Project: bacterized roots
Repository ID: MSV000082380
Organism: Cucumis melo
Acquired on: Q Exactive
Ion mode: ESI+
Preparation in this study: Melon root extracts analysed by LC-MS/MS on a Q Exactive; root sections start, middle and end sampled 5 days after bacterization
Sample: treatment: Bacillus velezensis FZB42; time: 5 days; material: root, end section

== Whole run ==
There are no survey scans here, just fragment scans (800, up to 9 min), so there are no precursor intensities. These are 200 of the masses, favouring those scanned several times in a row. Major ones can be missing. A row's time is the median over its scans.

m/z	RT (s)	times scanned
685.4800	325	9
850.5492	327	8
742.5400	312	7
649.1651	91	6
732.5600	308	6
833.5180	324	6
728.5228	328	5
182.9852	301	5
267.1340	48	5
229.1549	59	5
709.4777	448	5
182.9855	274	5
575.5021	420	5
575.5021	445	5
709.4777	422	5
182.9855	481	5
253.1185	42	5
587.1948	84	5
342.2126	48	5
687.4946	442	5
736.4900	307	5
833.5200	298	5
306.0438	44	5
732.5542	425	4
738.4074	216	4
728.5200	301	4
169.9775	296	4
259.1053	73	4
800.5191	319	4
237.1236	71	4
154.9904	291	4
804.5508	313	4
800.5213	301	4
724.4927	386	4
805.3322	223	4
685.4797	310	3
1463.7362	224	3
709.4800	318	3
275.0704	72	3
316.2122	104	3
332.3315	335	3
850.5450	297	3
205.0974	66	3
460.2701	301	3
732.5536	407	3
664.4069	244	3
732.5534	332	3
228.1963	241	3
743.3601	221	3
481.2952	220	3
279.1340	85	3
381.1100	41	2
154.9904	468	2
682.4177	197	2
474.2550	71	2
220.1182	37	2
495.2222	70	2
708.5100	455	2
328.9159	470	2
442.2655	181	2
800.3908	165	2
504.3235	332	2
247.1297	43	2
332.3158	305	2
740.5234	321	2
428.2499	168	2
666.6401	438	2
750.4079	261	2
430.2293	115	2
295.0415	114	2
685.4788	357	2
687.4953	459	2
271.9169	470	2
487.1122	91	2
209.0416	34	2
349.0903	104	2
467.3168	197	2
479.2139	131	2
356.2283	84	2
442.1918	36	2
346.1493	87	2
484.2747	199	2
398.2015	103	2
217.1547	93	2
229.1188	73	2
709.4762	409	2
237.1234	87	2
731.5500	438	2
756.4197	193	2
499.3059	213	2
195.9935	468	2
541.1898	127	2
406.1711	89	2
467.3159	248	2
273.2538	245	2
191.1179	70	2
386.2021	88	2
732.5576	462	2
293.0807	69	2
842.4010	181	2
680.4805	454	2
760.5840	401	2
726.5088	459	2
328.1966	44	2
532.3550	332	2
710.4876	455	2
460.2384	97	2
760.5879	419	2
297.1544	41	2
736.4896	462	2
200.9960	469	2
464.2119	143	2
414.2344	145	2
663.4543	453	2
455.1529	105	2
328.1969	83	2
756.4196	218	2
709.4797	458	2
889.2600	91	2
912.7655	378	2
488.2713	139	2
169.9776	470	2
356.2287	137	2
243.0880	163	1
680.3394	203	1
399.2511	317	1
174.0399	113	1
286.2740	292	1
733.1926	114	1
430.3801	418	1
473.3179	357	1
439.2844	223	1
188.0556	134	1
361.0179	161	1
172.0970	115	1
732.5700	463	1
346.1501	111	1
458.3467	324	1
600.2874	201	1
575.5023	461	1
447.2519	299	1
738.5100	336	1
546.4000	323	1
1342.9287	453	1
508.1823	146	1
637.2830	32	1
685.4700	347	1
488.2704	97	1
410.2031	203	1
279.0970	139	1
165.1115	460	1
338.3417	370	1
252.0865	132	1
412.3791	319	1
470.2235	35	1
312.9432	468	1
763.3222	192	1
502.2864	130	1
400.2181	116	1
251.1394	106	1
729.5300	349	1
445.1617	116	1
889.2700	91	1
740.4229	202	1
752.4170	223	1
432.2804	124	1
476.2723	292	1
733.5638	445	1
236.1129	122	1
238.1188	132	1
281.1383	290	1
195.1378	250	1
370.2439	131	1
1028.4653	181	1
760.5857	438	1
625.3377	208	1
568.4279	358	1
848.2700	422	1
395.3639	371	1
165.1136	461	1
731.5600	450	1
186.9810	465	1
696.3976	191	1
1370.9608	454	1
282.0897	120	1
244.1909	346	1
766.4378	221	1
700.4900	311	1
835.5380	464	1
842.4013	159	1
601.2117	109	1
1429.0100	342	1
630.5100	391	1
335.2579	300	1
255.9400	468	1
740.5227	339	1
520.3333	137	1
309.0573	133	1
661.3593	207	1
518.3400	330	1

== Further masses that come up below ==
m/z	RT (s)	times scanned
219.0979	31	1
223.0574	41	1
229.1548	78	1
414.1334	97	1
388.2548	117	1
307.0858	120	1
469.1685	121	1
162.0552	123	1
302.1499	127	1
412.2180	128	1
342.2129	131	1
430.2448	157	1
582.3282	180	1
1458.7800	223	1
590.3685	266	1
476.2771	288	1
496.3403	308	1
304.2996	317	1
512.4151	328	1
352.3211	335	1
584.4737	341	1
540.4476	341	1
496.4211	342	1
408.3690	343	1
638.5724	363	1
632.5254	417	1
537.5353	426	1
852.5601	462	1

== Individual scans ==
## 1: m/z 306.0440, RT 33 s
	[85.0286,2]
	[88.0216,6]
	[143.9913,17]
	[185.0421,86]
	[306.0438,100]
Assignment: Precursor loses C6H10O5 to 143.9913. Likely CN(C)C(=S)SC1OC(CO)C(O)C(O)C1O (C9H17NO5S2, [M+Na]+). Estimated probability 0.75.
Candidates for C9H17NO5S2 [M+Na]+, with the chance of each: CN(C)C(=S)SC1OC(CO)C(O)C(O)C1O (0.75) | something else (0.25)

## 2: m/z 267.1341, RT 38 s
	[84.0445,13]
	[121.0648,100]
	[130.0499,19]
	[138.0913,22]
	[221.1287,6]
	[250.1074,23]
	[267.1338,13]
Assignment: Precursor loses NH3 to 250.1074, C5H7NO3 to 138.0913. Fragment formulas: 250.1074 C13H16NO4+, 221.1287 C12H17N2O2+, 138.0913 C8H12NO+, 130.0499 C5H8NO3+, 121.0648 C8H9O+, 84.0445 C4H6NO+. Likely gamma-glutamyltyramine, NC(CCC(=O)NCCc1ccc(O)cc1)C(=O)O (C13H18N2O4, [M+H]+). Estimated probability 0.72. Class: Carboxylic acids and derivatives.
Candidates for C13H18N2O4 [M+H]+, with the chance of each: gamma-glutamyltyramine, NC(CCC(=O)NCCc1ccc(O)cc1)C(=O)O (0.72) | NC(=O)CCC(NCCc1ccc(O)cc1)C(=O)O (0.03) | something else (0.25)

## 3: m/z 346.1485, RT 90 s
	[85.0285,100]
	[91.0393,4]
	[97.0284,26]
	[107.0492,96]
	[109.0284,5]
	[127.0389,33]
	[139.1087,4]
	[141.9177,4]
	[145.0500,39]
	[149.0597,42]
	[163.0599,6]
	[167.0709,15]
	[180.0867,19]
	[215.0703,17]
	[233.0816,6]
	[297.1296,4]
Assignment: Tentatively O=C(O)CCc1ccc(OC2OC(CO)C(O)C(O)C2O)cc1 or a related isomer (C15H20O8, [M+NH4]+). Estimated probability 0.59. Class: Organooxygen compounds.

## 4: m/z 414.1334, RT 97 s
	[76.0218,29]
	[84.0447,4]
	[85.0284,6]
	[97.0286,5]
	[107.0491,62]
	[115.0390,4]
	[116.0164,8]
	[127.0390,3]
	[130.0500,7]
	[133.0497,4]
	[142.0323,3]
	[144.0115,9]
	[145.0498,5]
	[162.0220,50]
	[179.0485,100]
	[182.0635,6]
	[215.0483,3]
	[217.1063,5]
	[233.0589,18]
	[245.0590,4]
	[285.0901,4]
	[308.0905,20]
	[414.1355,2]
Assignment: Tentatively S-(4-Hydroxybenzyl)glutathione, NC(CCC(=O)NC(CSCc1ccc(O)cc1)C(=O)NCC(=O)O)C(=O)O or a related isomer (C17H23N3O7S, [M+H]+). Estimated probability 0.65. Class: Carboxylic acids and derivatives.
Candidates for C17H23N3O7S [M+H]+, with the chance of each: S-(4-Hydroxybenzyl)glutathione, NC(CCC(=O)NC(CSCc1ccc(O)cc1)C(=O)NCC(=O)O)C(=O)O (0.17) | NC(CCC(=O)NC(CSCc1ccccc1O)C(=O)NCC(=O)O)C(=O)O (0.03) | something else (0.80)

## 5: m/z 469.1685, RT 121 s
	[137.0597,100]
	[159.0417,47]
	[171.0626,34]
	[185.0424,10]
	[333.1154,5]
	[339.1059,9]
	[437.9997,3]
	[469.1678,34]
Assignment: Likely CCC(C)(O)C(O)C(=O)OCc1ccc(OC2OC(CO)C(O)C(O)C2O)c(OC)c1 or a close isomer (C20H30O11, [M+Na]+). Estimated probability 0.75. Class: Organooxygen compounds.
Candidates for C20H30O11 [M+Na]+, with the chance of each: CCC(C)(O)C(O)C(=O)OCc1ccc(OC2OC(CO)C(O)C(O)C2O)c(OC)c1 (0.23) | something else (0.77)

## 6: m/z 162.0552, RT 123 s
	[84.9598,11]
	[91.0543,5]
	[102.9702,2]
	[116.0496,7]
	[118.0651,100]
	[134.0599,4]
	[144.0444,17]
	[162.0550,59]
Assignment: Assigned product ions: 144.0444 C9H6NO+, 134.0599 C8H8NO+, 118.0651 C8H8N+, 116.0496 C8H6N+, 91.0543 C7H7+. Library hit: Indole-3-carboxylic acid; C9H7NO2; [M+H]+; O=C(O)c1c[nH]c2ccccc12. (Organoheterocyclic compounds > Indoles and derivatives)

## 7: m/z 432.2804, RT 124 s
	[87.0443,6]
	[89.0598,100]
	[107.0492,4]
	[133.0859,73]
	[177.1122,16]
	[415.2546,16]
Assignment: Precursor loses NH3 to 415.2546. Peaks explained: 415.2546 C18H39O10+, 177.1122 C8H17O4+, 133.0859 C6H13O3+, 89.0598 C4H9O2+. Likely Nonaethylene glycol, OCCOCCOCCOCCOCCOCCOCCOCCOCCO (C18H38O10, [M+NH4]+). Estimated probability 0.88. Class: Organooxygen compounds.
Candidates for C18H38O10 [M+NH4]+, with the chance of each: Nonaethylene glycol, OCCOCCOCCOCCOCCOCCOCCOCCOCCO (0.88) | something else (0.12)

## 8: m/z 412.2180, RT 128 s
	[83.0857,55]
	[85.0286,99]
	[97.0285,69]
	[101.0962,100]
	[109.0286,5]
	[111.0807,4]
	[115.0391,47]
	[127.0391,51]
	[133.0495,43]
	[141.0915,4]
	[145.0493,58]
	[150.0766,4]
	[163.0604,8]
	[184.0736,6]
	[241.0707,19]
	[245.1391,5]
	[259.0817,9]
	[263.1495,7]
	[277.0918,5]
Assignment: Likely 3-Hexenylvicianoside, CCC=CCCOC1OC(COC2OCC(O)C(O)C2O)C(O)C(O)C1O or a close isomer (C17H30O10, [M+NH4]+). Estimated probability 0.73. Class: Fatty Acyls.
Candidates for C17H30O10 [M+NH4]+, with the chance of each: 3-Hexenylvicianoside, CCC=CCCOC1OC(COC2OCC(O)C(O)C2O)C(O)C(O)C1O (0.39) | CCC=CCCOC1OC(COC2OC(CO)C(O)C2O)C(O)C(O)C1O (0.09) | CCC=CCCOC1OC(COC2OCC(O)(CO)C2O)C(O)C(O)C1O (0.04) | something else (0.48)

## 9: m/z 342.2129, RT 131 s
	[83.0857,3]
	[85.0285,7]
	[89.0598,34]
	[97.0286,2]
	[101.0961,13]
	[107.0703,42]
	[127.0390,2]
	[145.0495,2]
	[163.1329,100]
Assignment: Peaks explained: 163.1329 C8H19O3+, 107.0703 C4H11O3+, 89.0598 C4H9O2+. Likely CCCCOCCOCCOC1OC(CO)C(O)C(O)C1O or a close isomer (C14H28O8, [M+NH4]+). Estimated probability 0.74. Class: Organooxygen compounds.

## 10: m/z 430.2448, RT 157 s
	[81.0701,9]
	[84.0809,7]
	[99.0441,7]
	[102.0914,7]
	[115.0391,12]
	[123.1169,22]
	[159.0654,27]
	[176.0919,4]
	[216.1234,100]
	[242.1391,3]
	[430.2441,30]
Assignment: Likely COC(=O)CCC(=O)OCCN1C(C)(C)CC(OC(=O)CCC(=O)OC)CC1(C)C (C21H35NO8, [M+H]+). Estimated probability 0.78. Class: Carboxylic acids and derivatives.
Candidates for C21H35NO8 [M+H]+, with the chance of each: COC(=O)CCC(=O)OCCN1C(C)(C)CC(OC(=O)CCC(=O)OC)CC1(C)C (0.78) | something else (0.22)

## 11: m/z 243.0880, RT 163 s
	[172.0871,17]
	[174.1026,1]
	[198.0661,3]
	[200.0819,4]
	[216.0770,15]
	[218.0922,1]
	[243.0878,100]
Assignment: lumichrome, Cc1cc2nc3[nH]c(=O)[nH]c(=O)c3nc2cc1C; C12H10N4O2, [M+H]+. No standard was run. Estimated probability 0.95. Class: Pteridines and derivatives.
Candidates for C12H10N4O2 [M+H]+, with the chance of each: lumichrome, Cc1cc2nc3[nH]c(=O)[nH]c(=O)c3nc2cc1C (0.95) | something else (0.05)

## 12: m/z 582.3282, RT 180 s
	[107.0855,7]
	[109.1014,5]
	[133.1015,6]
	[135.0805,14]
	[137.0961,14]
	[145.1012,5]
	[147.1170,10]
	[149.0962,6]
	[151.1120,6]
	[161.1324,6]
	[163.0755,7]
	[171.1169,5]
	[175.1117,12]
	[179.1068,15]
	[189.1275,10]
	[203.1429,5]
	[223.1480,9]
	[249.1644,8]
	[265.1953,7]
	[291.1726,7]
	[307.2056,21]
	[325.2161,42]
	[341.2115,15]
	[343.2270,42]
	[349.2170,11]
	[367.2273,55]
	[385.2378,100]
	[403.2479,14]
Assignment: Assigned product ions: 385.2378 C24H33O4+, 343.2270 C22H31O3+, 325.2161 C22H29O2+. Tentatively CC(=O)C1C(O)CC2(C)C3CC=C4C(CC(OC5OC(CO)C(O)C(O)C5O)C(=O)C4(C)C)C3(C)C(=O)CC12C or a related isomer (C30H44O10, [M+NH4]+). Estimated probability 0.51. Class: Steroids and steroid derivatives.
Candidates for C30H44O10 [M+NH4]+, with the chance of each: CC(=O)C1C(O)CC2(C)C3CC=C4C(CC(OC5OC(CO)C(O)C(O)C5O)C(=O)C4(C)C)C3(C)C(=O)CC12C (0.39) | something else (0.61)

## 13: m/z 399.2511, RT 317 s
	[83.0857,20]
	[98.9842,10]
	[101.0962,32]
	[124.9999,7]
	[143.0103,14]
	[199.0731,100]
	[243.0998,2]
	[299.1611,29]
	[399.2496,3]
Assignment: Tri(butoxyethyl)phosphate, C18H39O7P, [M+H]+, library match (level 2). SMILES CCCCOCCOP(=O)(OCCOCCCC)OCCOCCCC. Belongs to Organic phosphoric acids and derivatives.

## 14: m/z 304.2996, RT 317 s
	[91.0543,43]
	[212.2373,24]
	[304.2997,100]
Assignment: Fragments: 212.2373 C14H30N+, 91.0543 C7H7+. Benzododecinium, CCCCCCCCCCCC[N+](C)(C)Cc1ccccc1 or a close isomer (C21H38N, [M]+). Estimated probability 0.97. Class: Benzene and substituted derivatives.

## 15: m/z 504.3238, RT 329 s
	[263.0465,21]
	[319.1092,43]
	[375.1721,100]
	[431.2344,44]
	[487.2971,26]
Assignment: Precursor loses NH3 to 487.2971. Assigned ions: 487.2971 C29H44O4P+, 431.2344 C25H36O4P+, 375.1721 C21H28O4P+, 319.1092 C17H20O4P+, 263.0465 C13H12O4P+. [M+NH4]+ of C29H43O4P; best candidate, uncertain: CC(C)(C)c1cc2c(c(C(C)(C)C)c1)OP(=O)(O)Oc1c(cc(C(C)(C)C)cc1C(C)(C)C)C2. Estimated probability 0.63.
Candidates for C29H43O4P [M+NH4]+, with the chance of each: CC(C)(C)c1cc2c(c(C(C)(C)C)c1)OP(=O)(O)Oc1c(cc(C(C)(C)C)cc1C(C)(C)C)C2 (0.63) | something else (0.37)

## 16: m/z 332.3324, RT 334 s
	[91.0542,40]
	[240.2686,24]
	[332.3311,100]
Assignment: Benzyl-dimethyl-tetradecylammonium, CCCCCCCCCCCCCC[N+](C)(C)Cc1ccccc1 or a close isomer (C23H42N, [M]+). Estimated probability 0.98. Class: Benzene and substituted derivatives.
Candidates for C23H42N [M]+, with the chance of each: Benzyl-dimethyl-tetradecylammonium, CCCCCCCCCCCCCC[N+](C)(C)Cc1ccccc1 (0.49) | something else (0.51)

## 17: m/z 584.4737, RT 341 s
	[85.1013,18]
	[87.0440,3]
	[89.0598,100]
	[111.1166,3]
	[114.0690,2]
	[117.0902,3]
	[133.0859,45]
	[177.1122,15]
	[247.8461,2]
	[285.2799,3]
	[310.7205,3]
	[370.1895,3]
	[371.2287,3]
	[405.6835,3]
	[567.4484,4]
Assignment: Assigned product ions: 177.1122 C8H17O4+, 133.0859 C6H13O3+, 89.0598 C4H9O2+, 85.1013 C6H13+. Tentatively CCCCCCCCCCCCCCOCCOCCOCCOCCOCCOCCOCCOCCO or a related isomer (C30H62O9, [M+NH4]+). Estimated probability 0.64. Class: Organooxygen compounds.

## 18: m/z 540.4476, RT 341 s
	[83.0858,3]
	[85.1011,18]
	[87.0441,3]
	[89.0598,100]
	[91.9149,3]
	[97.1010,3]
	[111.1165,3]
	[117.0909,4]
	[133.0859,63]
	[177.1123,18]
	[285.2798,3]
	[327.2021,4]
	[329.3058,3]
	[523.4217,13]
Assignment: Precursor loses NH3 to 523.4217. Fragment formulas: 523.4217 C28H59O8+, 85.1011 C6H13+. Tentatively CCCCCCCCCCCCCCOCCOCCOCCOCCOCCOCCOCCO or a related isomer (C28H58O8, [M+NH4]+). Estimated probability 0.52. Class: Organooxygen compounds.

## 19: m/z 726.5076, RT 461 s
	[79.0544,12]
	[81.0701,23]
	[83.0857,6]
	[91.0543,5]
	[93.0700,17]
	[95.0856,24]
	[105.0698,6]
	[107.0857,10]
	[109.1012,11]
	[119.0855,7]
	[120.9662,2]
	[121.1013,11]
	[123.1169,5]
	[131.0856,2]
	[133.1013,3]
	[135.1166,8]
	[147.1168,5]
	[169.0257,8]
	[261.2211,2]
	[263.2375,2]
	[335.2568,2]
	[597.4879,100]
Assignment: Fragments: 597.4879 C39H65O4+, 95.0856 C7H11+, 81.0701 C6H9+. Tentatively CCC=CCC=CCC=CCCCCCCCC(=O)OC(COC(=O)CCCCCCCC=CCC=CCCCCC)COP(=O)(O)OC or a related isomer (C40H69O8P, [M+NH4]+). Estimated probability 0.66. Class: Glycerophospholipids.

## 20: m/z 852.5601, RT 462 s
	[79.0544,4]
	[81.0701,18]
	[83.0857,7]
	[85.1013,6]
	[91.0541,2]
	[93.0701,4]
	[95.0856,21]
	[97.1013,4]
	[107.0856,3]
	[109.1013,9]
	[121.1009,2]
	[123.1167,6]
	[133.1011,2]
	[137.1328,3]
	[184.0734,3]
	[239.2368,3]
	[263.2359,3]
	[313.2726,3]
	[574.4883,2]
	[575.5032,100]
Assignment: [M+NH4]+ of PI 34:2, C43H79O13P (rule-based lipid annotation).

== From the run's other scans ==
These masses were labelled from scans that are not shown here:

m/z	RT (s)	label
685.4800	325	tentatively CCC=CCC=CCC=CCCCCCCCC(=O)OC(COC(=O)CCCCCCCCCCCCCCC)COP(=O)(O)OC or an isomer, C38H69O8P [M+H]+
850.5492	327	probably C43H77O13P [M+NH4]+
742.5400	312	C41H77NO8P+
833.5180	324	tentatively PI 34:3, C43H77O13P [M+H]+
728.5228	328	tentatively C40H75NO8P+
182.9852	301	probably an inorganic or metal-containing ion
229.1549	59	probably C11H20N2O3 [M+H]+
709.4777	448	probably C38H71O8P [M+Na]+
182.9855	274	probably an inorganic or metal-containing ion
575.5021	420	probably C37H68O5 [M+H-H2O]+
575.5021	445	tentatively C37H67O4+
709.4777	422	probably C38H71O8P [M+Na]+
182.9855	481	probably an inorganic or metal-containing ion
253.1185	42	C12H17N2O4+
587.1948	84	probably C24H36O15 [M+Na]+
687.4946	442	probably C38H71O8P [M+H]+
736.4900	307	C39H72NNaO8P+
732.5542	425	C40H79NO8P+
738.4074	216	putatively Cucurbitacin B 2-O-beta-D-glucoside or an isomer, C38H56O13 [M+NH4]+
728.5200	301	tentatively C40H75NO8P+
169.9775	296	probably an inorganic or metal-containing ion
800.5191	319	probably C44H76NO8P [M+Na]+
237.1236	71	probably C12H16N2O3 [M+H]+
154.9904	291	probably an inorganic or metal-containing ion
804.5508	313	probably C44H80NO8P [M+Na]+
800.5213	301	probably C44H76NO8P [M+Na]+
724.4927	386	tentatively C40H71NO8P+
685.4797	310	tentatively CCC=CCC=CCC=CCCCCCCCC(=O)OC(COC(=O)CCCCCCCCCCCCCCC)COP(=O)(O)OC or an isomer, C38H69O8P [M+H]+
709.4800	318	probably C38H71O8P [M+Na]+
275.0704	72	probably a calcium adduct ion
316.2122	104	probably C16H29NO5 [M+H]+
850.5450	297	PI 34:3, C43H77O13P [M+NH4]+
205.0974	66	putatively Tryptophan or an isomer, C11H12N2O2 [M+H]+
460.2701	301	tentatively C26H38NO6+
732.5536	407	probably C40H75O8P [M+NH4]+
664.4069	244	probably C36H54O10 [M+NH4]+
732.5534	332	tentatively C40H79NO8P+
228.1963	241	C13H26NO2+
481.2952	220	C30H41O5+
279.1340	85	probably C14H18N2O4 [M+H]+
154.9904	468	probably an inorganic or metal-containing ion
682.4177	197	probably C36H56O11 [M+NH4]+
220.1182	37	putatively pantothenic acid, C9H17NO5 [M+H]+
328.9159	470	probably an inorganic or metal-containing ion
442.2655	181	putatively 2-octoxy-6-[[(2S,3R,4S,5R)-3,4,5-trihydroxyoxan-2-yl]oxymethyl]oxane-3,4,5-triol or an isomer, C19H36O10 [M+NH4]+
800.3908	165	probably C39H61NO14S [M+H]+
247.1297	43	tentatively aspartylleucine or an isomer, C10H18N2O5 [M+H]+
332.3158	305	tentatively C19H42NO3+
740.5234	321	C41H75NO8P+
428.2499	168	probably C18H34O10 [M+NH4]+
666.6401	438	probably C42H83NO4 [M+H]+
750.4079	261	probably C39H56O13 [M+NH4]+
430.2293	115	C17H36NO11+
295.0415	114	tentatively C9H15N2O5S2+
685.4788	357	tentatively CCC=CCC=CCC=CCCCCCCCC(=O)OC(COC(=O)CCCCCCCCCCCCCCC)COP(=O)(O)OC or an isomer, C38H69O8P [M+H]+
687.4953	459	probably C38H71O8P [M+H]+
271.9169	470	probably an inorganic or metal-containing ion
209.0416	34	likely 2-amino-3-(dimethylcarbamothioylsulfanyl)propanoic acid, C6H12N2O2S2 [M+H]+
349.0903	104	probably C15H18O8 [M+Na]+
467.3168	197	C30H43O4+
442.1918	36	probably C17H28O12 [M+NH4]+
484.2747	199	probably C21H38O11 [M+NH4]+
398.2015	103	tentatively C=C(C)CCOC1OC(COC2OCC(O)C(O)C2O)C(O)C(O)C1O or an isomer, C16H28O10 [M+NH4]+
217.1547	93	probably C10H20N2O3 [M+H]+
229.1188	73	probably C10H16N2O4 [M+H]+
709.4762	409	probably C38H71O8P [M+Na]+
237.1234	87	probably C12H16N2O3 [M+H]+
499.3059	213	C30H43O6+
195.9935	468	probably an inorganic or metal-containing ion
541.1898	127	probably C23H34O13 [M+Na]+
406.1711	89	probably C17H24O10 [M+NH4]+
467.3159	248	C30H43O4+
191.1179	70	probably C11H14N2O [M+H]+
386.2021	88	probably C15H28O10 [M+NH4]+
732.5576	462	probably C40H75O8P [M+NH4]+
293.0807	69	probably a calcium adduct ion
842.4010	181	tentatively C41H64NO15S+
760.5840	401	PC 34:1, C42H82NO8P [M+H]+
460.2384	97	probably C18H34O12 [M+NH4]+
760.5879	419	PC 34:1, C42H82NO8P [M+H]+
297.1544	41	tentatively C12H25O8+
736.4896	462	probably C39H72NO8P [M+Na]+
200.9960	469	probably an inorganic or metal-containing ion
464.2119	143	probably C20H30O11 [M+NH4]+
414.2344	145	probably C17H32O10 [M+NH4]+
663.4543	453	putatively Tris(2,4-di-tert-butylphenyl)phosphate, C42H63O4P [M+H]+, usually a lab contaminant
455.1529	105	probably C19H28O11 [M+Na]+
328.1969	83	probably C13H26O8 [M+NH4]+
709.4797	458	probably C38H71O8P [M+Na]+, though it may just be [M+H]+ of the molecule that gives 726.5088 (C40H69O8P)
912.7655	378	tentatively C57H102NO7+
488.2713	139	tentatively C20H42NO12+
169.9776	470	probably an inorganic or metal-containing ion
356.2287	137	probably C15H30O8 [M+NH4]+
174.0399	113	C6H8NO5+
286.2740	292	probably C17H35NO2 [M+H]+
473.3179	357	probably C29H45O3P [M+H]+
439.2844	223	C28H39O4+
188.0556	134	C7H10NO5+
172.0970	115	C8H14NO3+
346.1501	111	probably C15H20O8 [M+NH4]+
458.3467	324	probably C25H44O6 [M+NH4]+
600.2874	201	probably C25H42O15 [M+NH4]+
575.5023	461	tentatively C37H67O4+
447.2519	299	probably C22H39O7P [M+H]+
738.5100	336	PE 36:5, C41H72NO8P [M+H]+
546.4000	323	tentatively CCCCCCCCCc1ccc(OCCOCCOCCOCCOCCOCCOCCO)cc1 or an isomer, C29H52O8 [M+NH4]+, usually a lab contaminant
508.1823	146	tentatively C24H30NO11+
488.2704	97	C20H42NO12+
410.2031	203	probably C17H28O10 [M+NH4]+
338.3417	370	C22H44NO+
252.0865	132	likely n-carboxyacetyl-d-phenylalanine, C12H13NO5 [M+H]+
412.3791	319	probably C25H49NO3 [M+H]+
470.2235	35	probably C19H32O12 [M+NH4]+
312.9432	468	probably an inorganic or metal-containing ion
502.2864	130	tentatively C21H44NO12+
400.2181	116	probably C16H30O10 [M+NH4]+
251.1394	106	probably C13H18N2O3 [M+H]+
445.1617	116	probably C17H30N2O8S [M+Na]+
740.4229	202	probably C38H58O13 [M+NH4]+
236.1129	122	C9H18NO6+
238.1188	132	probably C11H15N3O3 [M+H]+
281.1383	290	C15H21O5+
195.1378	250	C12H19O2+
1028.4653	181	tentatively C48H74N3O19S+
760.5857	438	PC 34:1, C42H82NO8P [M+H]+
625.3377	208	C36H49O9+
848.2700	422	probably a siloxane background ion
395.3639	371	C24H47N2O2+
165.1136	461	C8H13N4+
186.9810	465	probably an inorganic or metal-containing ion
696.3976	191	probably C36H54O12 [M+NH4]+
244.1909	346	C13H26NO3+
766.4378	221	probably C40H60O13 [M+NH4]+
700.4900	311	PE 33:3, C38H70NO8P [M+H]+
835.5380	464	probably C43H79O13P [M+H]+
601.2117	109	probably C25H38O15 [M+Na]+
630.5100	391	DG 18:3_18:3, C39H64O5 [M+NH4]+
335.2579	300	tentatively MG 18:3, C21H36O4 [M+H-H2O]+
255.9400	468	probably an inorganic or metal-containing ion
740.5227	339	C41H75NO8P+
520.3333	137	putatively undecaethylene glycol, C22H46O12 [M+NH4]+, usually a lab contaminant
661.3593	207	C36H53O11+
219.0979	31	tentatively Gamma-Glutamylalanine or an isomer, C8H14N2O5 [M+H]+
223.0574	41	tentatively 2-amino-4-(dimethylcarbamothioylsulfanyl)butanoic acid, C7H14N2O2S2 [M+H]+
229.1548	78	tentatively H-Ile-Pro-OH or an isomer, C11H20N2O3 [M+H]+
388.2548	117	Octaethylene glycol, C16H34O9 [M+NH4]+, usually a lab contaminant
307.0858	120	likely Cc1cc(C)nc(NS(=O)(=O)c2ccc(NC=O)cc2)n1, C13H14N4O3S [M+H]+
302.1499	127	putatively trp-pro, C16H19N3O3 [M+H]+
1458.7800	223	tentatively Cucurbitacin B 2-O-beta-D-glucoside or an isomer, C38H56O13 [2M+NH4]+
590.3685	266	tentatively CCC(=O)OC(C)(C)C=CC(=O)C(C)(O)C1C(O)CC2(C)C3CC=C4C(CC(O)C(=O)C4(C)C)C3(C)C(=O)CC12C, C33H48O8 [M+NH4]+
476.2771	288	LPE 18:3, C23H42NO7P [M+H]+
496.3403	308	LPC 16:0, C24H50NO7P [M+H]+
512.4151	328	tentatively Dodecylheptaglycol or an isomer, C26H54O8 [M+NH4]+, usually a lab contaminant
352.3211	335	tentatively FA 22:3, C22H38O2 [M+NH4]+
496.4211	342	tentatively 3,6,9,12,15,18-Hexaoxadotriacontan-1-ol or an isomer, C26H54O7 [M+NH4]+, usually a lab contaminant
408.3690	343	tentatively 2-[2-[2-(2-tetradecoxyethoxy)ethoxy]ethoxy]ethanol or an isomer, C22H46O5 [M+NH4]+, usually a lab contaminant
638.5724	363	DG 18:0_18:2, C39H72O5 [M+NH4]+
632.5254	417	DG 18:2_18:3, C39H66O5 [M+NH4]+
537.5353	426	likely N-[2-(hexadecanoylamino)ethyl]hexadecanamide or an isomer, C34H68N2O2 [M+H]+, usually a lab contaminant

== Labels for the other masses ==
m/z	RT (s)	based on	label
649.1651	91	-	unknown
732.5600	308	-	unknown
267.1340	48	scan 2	likely gamma-glutamyltyramine, C13H18N2O4 [M+H]+
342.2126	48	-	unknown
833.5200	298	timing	probably [M+H]+ of the molecule that gives 850.5450 (PI 34:3)
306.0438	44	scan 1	likely CN(C)C(=S)SC1OC(CO)C(O)C(O)C1O, C9H17NO5S2 [M+Na]+
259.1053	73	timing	probably [M+Na]+ of the molecule that gives 237.1236 (C12H16N2O3)
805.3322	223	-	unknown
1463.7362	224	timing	probably [2M+Na]+ of the molecule that gives 1458.7800 (tentatively Cucurbitacin B 2-O-beta-D-glucoside or an isomer)
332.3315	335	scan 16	Benzyl-dimethyl-tetradecylammonium or an isomer, C23H42N [M]+, usually a lab contaminant
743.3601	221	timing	probably [M+Na]+ of the molecule that gives 738.4074 (putatively Cucurbitacin B 2-O-beta-D-glucoside or an isomer)
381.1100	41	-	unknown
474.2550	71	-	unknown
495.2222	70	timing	probably [2M+Na]+ of the molecule that gives 237.1236 (C12H16N2O3)
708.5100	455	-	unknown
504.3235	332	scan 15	tentatively CC(C)(C)c1cc2c(c(C(C)(C)C)c1)OP(=O)(O)Oc1c(cc(C(C)(C)C)cc1C(C)(C)C)C2, C29H43O4P [M+NH4]+, usually a lab contaminant
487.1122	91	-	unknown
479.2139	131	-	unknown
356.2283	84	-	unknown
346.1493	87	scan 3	tentatively O=C(O)CCc1ccc(OC2OC(CO)C(O)C(O)C2O)cc1 or an isomer, C15H20O8 [M+NH4]+
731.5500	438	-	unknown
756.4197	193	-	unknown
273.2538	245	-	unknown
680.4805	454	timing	probably [M+NH4]+ of the molecule that gives 663.4543 (putatively Tris(2,4-di-tert-butylphenyl)phosphate), usually a lab contaminant
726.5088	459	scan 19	tentatively CCC=CCC=CCC=CCCCCCCCC(=O)OC(COC(=O)CCCCCCCC=CCC=CCCCCC)COP(=O)(O)OC or an isomer, C40H69O8P [M+NH4]+
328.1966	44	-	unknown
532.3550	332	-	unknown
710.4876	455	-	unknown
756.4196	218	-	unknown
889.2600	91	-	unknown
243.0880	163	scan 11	lumichrome, C12H10N4O2 [M+H]+
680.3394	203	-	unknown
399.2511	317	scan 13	putatively Tri(butoxyethyl)phosphate, C18H39O7P [M+H]+, usually a lab contaminant
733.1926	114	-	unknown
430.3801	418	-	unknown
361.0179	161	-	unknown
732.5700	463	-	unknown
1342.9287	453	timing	probably [2M+NH4]+ of the molecule that gives 663.4543 (putatively Tris(2,4-di-tert-butylphenyl)phosphate), usually a lab contaminant
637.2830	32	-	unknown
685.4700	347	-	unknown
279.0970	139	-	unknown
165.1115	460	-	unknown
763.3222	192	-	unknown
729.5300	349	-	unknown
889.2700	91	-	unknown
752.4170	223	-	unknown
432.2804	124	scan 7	likely Nonaethylene glycol, C18H38O10 [M+NH4]+, usually a lab contaminant
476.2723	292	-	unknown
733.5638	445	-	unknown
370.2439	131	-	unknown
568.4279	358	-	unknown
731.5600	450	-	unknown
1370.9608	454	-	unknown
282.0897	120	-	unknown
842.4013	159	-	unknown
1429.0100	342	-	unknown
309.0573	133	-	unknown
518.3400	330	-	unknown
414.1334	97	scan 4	tentatively S-(4-Hydroxybenzyl)glutathione or an isomer, C17H23N3O7S [M+H]+
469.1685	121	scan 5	likely CCC(C)(O)C(O)C(=O)OCc1ccc(OC2OC(CO)C(O)C(O)C2O)c(OC)c1 or an isomer, C20H30O11 [M+Na]+
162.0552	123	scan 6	putatively Indole-3-carboxylic acid, C9H7NO2 [M+H]+
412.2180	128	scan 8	likely 3-Hexenylvicianoside or an isomer, C17H30O10 [M+NH4]+
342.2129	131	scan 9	likely CCCCOCCOCCOC1OC(CO)C(O)C(O)C1O or an isomer, C14H28O8 [M+NH4]+, usually a lab contaminant
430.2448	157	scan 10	likely COC(=O)CCC(=O)OCCN1C(C)(C)CC(OC(=O)CCC(=O)OC)CC1(C)C, C21H35NO8 [M+H]+, usually a lab contaminant
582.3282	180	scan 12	tentatively CC(=O)C1C(O)CC2(C)C3CC=C4C(CC(OC5OC(CO)C(O)C(O)C5O)C(=O)C4(C)C)C3(C)C(=O)CC12C or an isomer, C30H44O10 [M+NH4]+
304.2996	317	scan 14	Benzododecinium or an isomer, C21H38N [M]+, usually a lab contaminant
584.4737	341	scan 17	tentatively CCCCCCCCCCCCCCOCCOCCOCCOCCOCCOCCOCCOCCO or an isomer, C30H62O9 [M+NH4]+, usually a lab contaminant
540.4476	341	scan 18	tentatively CCCCCCCCCCCCCCOCCOCCOCCOCCOCCOCCOCCO or an isomer, C28H58O8 [M+NH4]+, usually a lab contaminant
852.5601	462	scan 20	PI 34:2, C43H79O13P [M+NH4]+

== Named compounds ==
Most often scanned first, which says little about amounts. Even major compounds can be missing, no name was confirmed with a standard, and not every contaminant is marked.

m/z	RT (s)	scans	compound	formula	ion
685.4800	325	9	tentatively CCC=CCC=CCC=CCCCCCCCC(=O)OC(COC(=O)CCCCCCCCCCCCCCC)COP(=O)(O)OC or an isomer	C38H69O8P	[M+H]+
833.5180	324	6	tentatively PI 34:3	C43H77O13P	[M+H]+
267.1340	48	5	likely gamma-glutamyltyramine	C13H18N2O4	[M+H]+
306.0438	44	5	likely CN(C)C(=S)SC1OC(CO)C(O)C(O)C1O	C9H17NO5S2	[M+Na]+
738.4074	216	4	putatively Cucurbitacin B 2-O-beta-D-glucoside or an isomer	C38H56O13	[M+NH4]+
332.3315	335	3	Benzyl-dimethyl-tetradecylammonium or an isomer, usually a lab contaminant	C23H42N	[M]+
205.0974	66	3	putatively Tryptophan or an isomer	C11H12N2O2	[M+H]+
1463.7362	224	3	tentatively Cucurbitacin B 2-O-beta-D-glucoside or an isomer	C38H56O13	probably [2M+Na]+
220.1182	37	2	putatively pantothenic acid	C9H17NO5	[M+H]+
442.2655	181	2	putatively 2-octoxy-6-[[(2S,3R,4S,5R)-3,4,5-trihydroxyoxan-2-yl]oxymethyl]oxane-3,4,5-triol or an isomer	C19H36O10	[M+NH4]+
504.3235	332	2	tentatively CC(C)(C)c1cc2c(c(C(C)(C)C)c1)OP(=O)(O)Oc1c(cc(C(C)(C)C)cc1C(C)(C)C)C2, usually a lab contaminant	C29H43O4P	[M+NH4]+
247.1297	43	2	tentatively aspartylleucine or an isomer	C10H18N2O5	[M+H]+
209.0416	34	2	likely 2-amino-3-(dimethylcarbamothioylsulfanyl)propanoic acid	C6H12N2O2S2	[M+H]+
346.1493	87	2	tentatively O=C(O)CCc1ccc(OC2OC(CO)C(O)C(O)C2O)cc1 or an isomer	C15H20O8	[M+NH4]+
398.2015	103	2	tentatively C=C(C)CCOC1OC(COC2OCC(O)C(O)C2O)C(O)C(O)C1O or an isomer	C16H28O10	[M+NH4]+
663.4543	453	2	putatively Tris(2,4-di-tert-butylphenyl)phosphate, usually a lab contaminant	C42H63O4P	[M+H]+
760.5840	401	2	PC 34:1	C42H82NO8P	[M+H]+
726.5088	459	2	tentatively CCC=CCC=CCC=CCCCCCCCC(=O)OC(COC(=O)CCCCCCCC=CCC=CCCCCC)COP(=O)(O)OC or an isomer	C40H69O8P	[M+NH4]+
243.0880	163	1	lumichrome	C12H10N4O2	[M+H]+
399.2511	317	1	putatively Tri(butoxyethyl)phosphate, usually a lab contaminant	C18H39O7P	[M+H]+
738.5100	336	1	PE 36:5	C41H72NO8P	[M+H]+
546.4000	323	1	tentatively CCCCCCCCCc1ccc(OCCOCCOCCOCCOCCOCCOCCO)cc1 or an isomer, usually a lab contaminant	C29H52O8	[M+NH4]+
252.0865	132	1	likely n-carboxyacetyl-d-phenylalanine	C12H13NO5	[M+H]+
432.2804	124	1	likely Nonaethylene glycol, usually a lab contaminant	C18H38O10	[M+NH4]+
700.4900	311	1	PE 33:3	C38H70NO8P	[M+H]+
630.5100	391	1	DG 18:3_18:3	C39H64O5	[M+NH4]+
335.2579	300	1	tentatively MG 18:3	C21H36O4	[M+H-H2O]+
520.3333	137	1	putatively undecaethylene glycol, usually a lab contaminant	C22H46O12	[M+NH4]+
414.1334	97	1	tentatively S-(4-Hydroxybenzyl)glutathione or an isomer	C17H23N3O7S	[M+H]+
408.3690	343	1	tentatively 2-[2-[2-(2-tetradecoxyethoxy)ethoxy]ethoxy]ethanol or an isomer, usually a lab contaminant	C22H46O5	[M+NH4]+
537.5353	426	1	likely N-[2-(hexadecanoylamino)ethyl]hexadecanamide or an isomer, usually a lab contaminant	C34H68N2O2	[M+H]+
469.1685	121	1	likely CCC(C)(O)C(O)C(=O)OCc1ccc(OC2OC(CO)C(O)C(O)C2O)c(OC)c1 or an isomer	C20H30O11	[M+Na]+
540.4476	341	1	tentatively CCCCCCCCCCCCCCOCCOCCOCCOCCOCCOCCOCCO or an isomer, usually a lab contaminant	C28H58O8	[M+NH4]+
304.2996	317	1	Benzododecinium or an isomer, usually a lab contaminant	C21H38N	[M]+
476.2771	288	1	LPE 18:3	C23H42NO7P	[M+H]+
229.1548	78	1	tentatively H-Ile-Pro-OH or an isomer	C11H20N2O3	[M+H]+
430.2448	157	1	likely COC(=O)CCC(=O)OCCN1C(C)(C)CC(OC(=O)CCC(=O)OC)CC1(C)C, usually a lab contaminant	C21H35NO8	[M+H]+
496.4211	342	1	tentatively 3,6,9,12,15,18-Hexaoxadotriacontan-1-ol or an isomer, usually a lab contaminant	C26H54O7	[M+NH4]+
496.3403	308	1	LPC 16:0	C24H50NO7P	[M+H]+
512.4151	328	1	tentatively Dodecylheptaglycol or an isomer, usually a lab contaminant	C26H54O8	[M+NH4]+
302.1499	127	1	putatively trp-pro	C16H19N3O3	[M+H]+
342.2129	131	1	likely CCCCOCCOCCOC1OC(CO)C(O)C(O)C1O or an isomer, usually a lab contaminant	C14H28O8	[M+NH4]+
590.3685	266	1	tentatively CCC(=O)OC(C)(C)C=CC(=O)C(C)(O)C1C(O)CC2(C)C3CC=C4C(CC(O)C(=O)C4(C)C)C3(C)C(=O)CC12C	C33H48O8	[M+NH4]+
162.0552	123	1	putatively Indole-3-carboxylic acid	C9H7NO2	[M+H]+
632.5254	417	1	DG 18:2_18:3	C39H66O5	[M+NH4]+
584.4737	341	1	tentatively CCCCCCCCCCCCCCOCCOCCOCCOCCOCCOCCOCCOCCO or an isomer, usually a lab contaminant	C30H62O9	[M+NH4]+
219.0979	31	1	tentatively Gamma-Glutamylalanine or an isomer	C8H14N2O5	[M+H]+
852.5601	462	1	PI 34:2	C43H79O13P	[M+NH4]+
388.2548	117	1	Octaethylene glycol, usually a lab contaminant	C16H34O9	[M+NH4]+
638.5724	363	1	DG 18:0_18:2	C39H72O5	[M+NH4]+
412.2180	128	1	likely 3-Hexenylvicianoside or an isomer	C17H30O10	[M+NH4]+
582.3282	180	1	tentatively CC(=O)C1C(O)CC2(C)C3CC=C4C(CC(OC5OC(CO)C(O)C(O)C5O)C(=O)C4(C)C)C3(C)C(=O)CC12C or an isomer	C30H44O10	[M+NH4]+
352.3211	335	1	tentatively FA 22:3	C22H38O2	[M+NH4]+
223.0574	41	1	tentatively 2-amino-4-(dimethylcarbamothioylsulfanyl)butanoic acid	C7H14N2O2S2	[M+H]+
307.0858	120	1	likely Cc1cc(C)nc(NS(=O)(=O)c2ccc(NC=O)cc2)n1	C13H14N4O3S	[M+H]+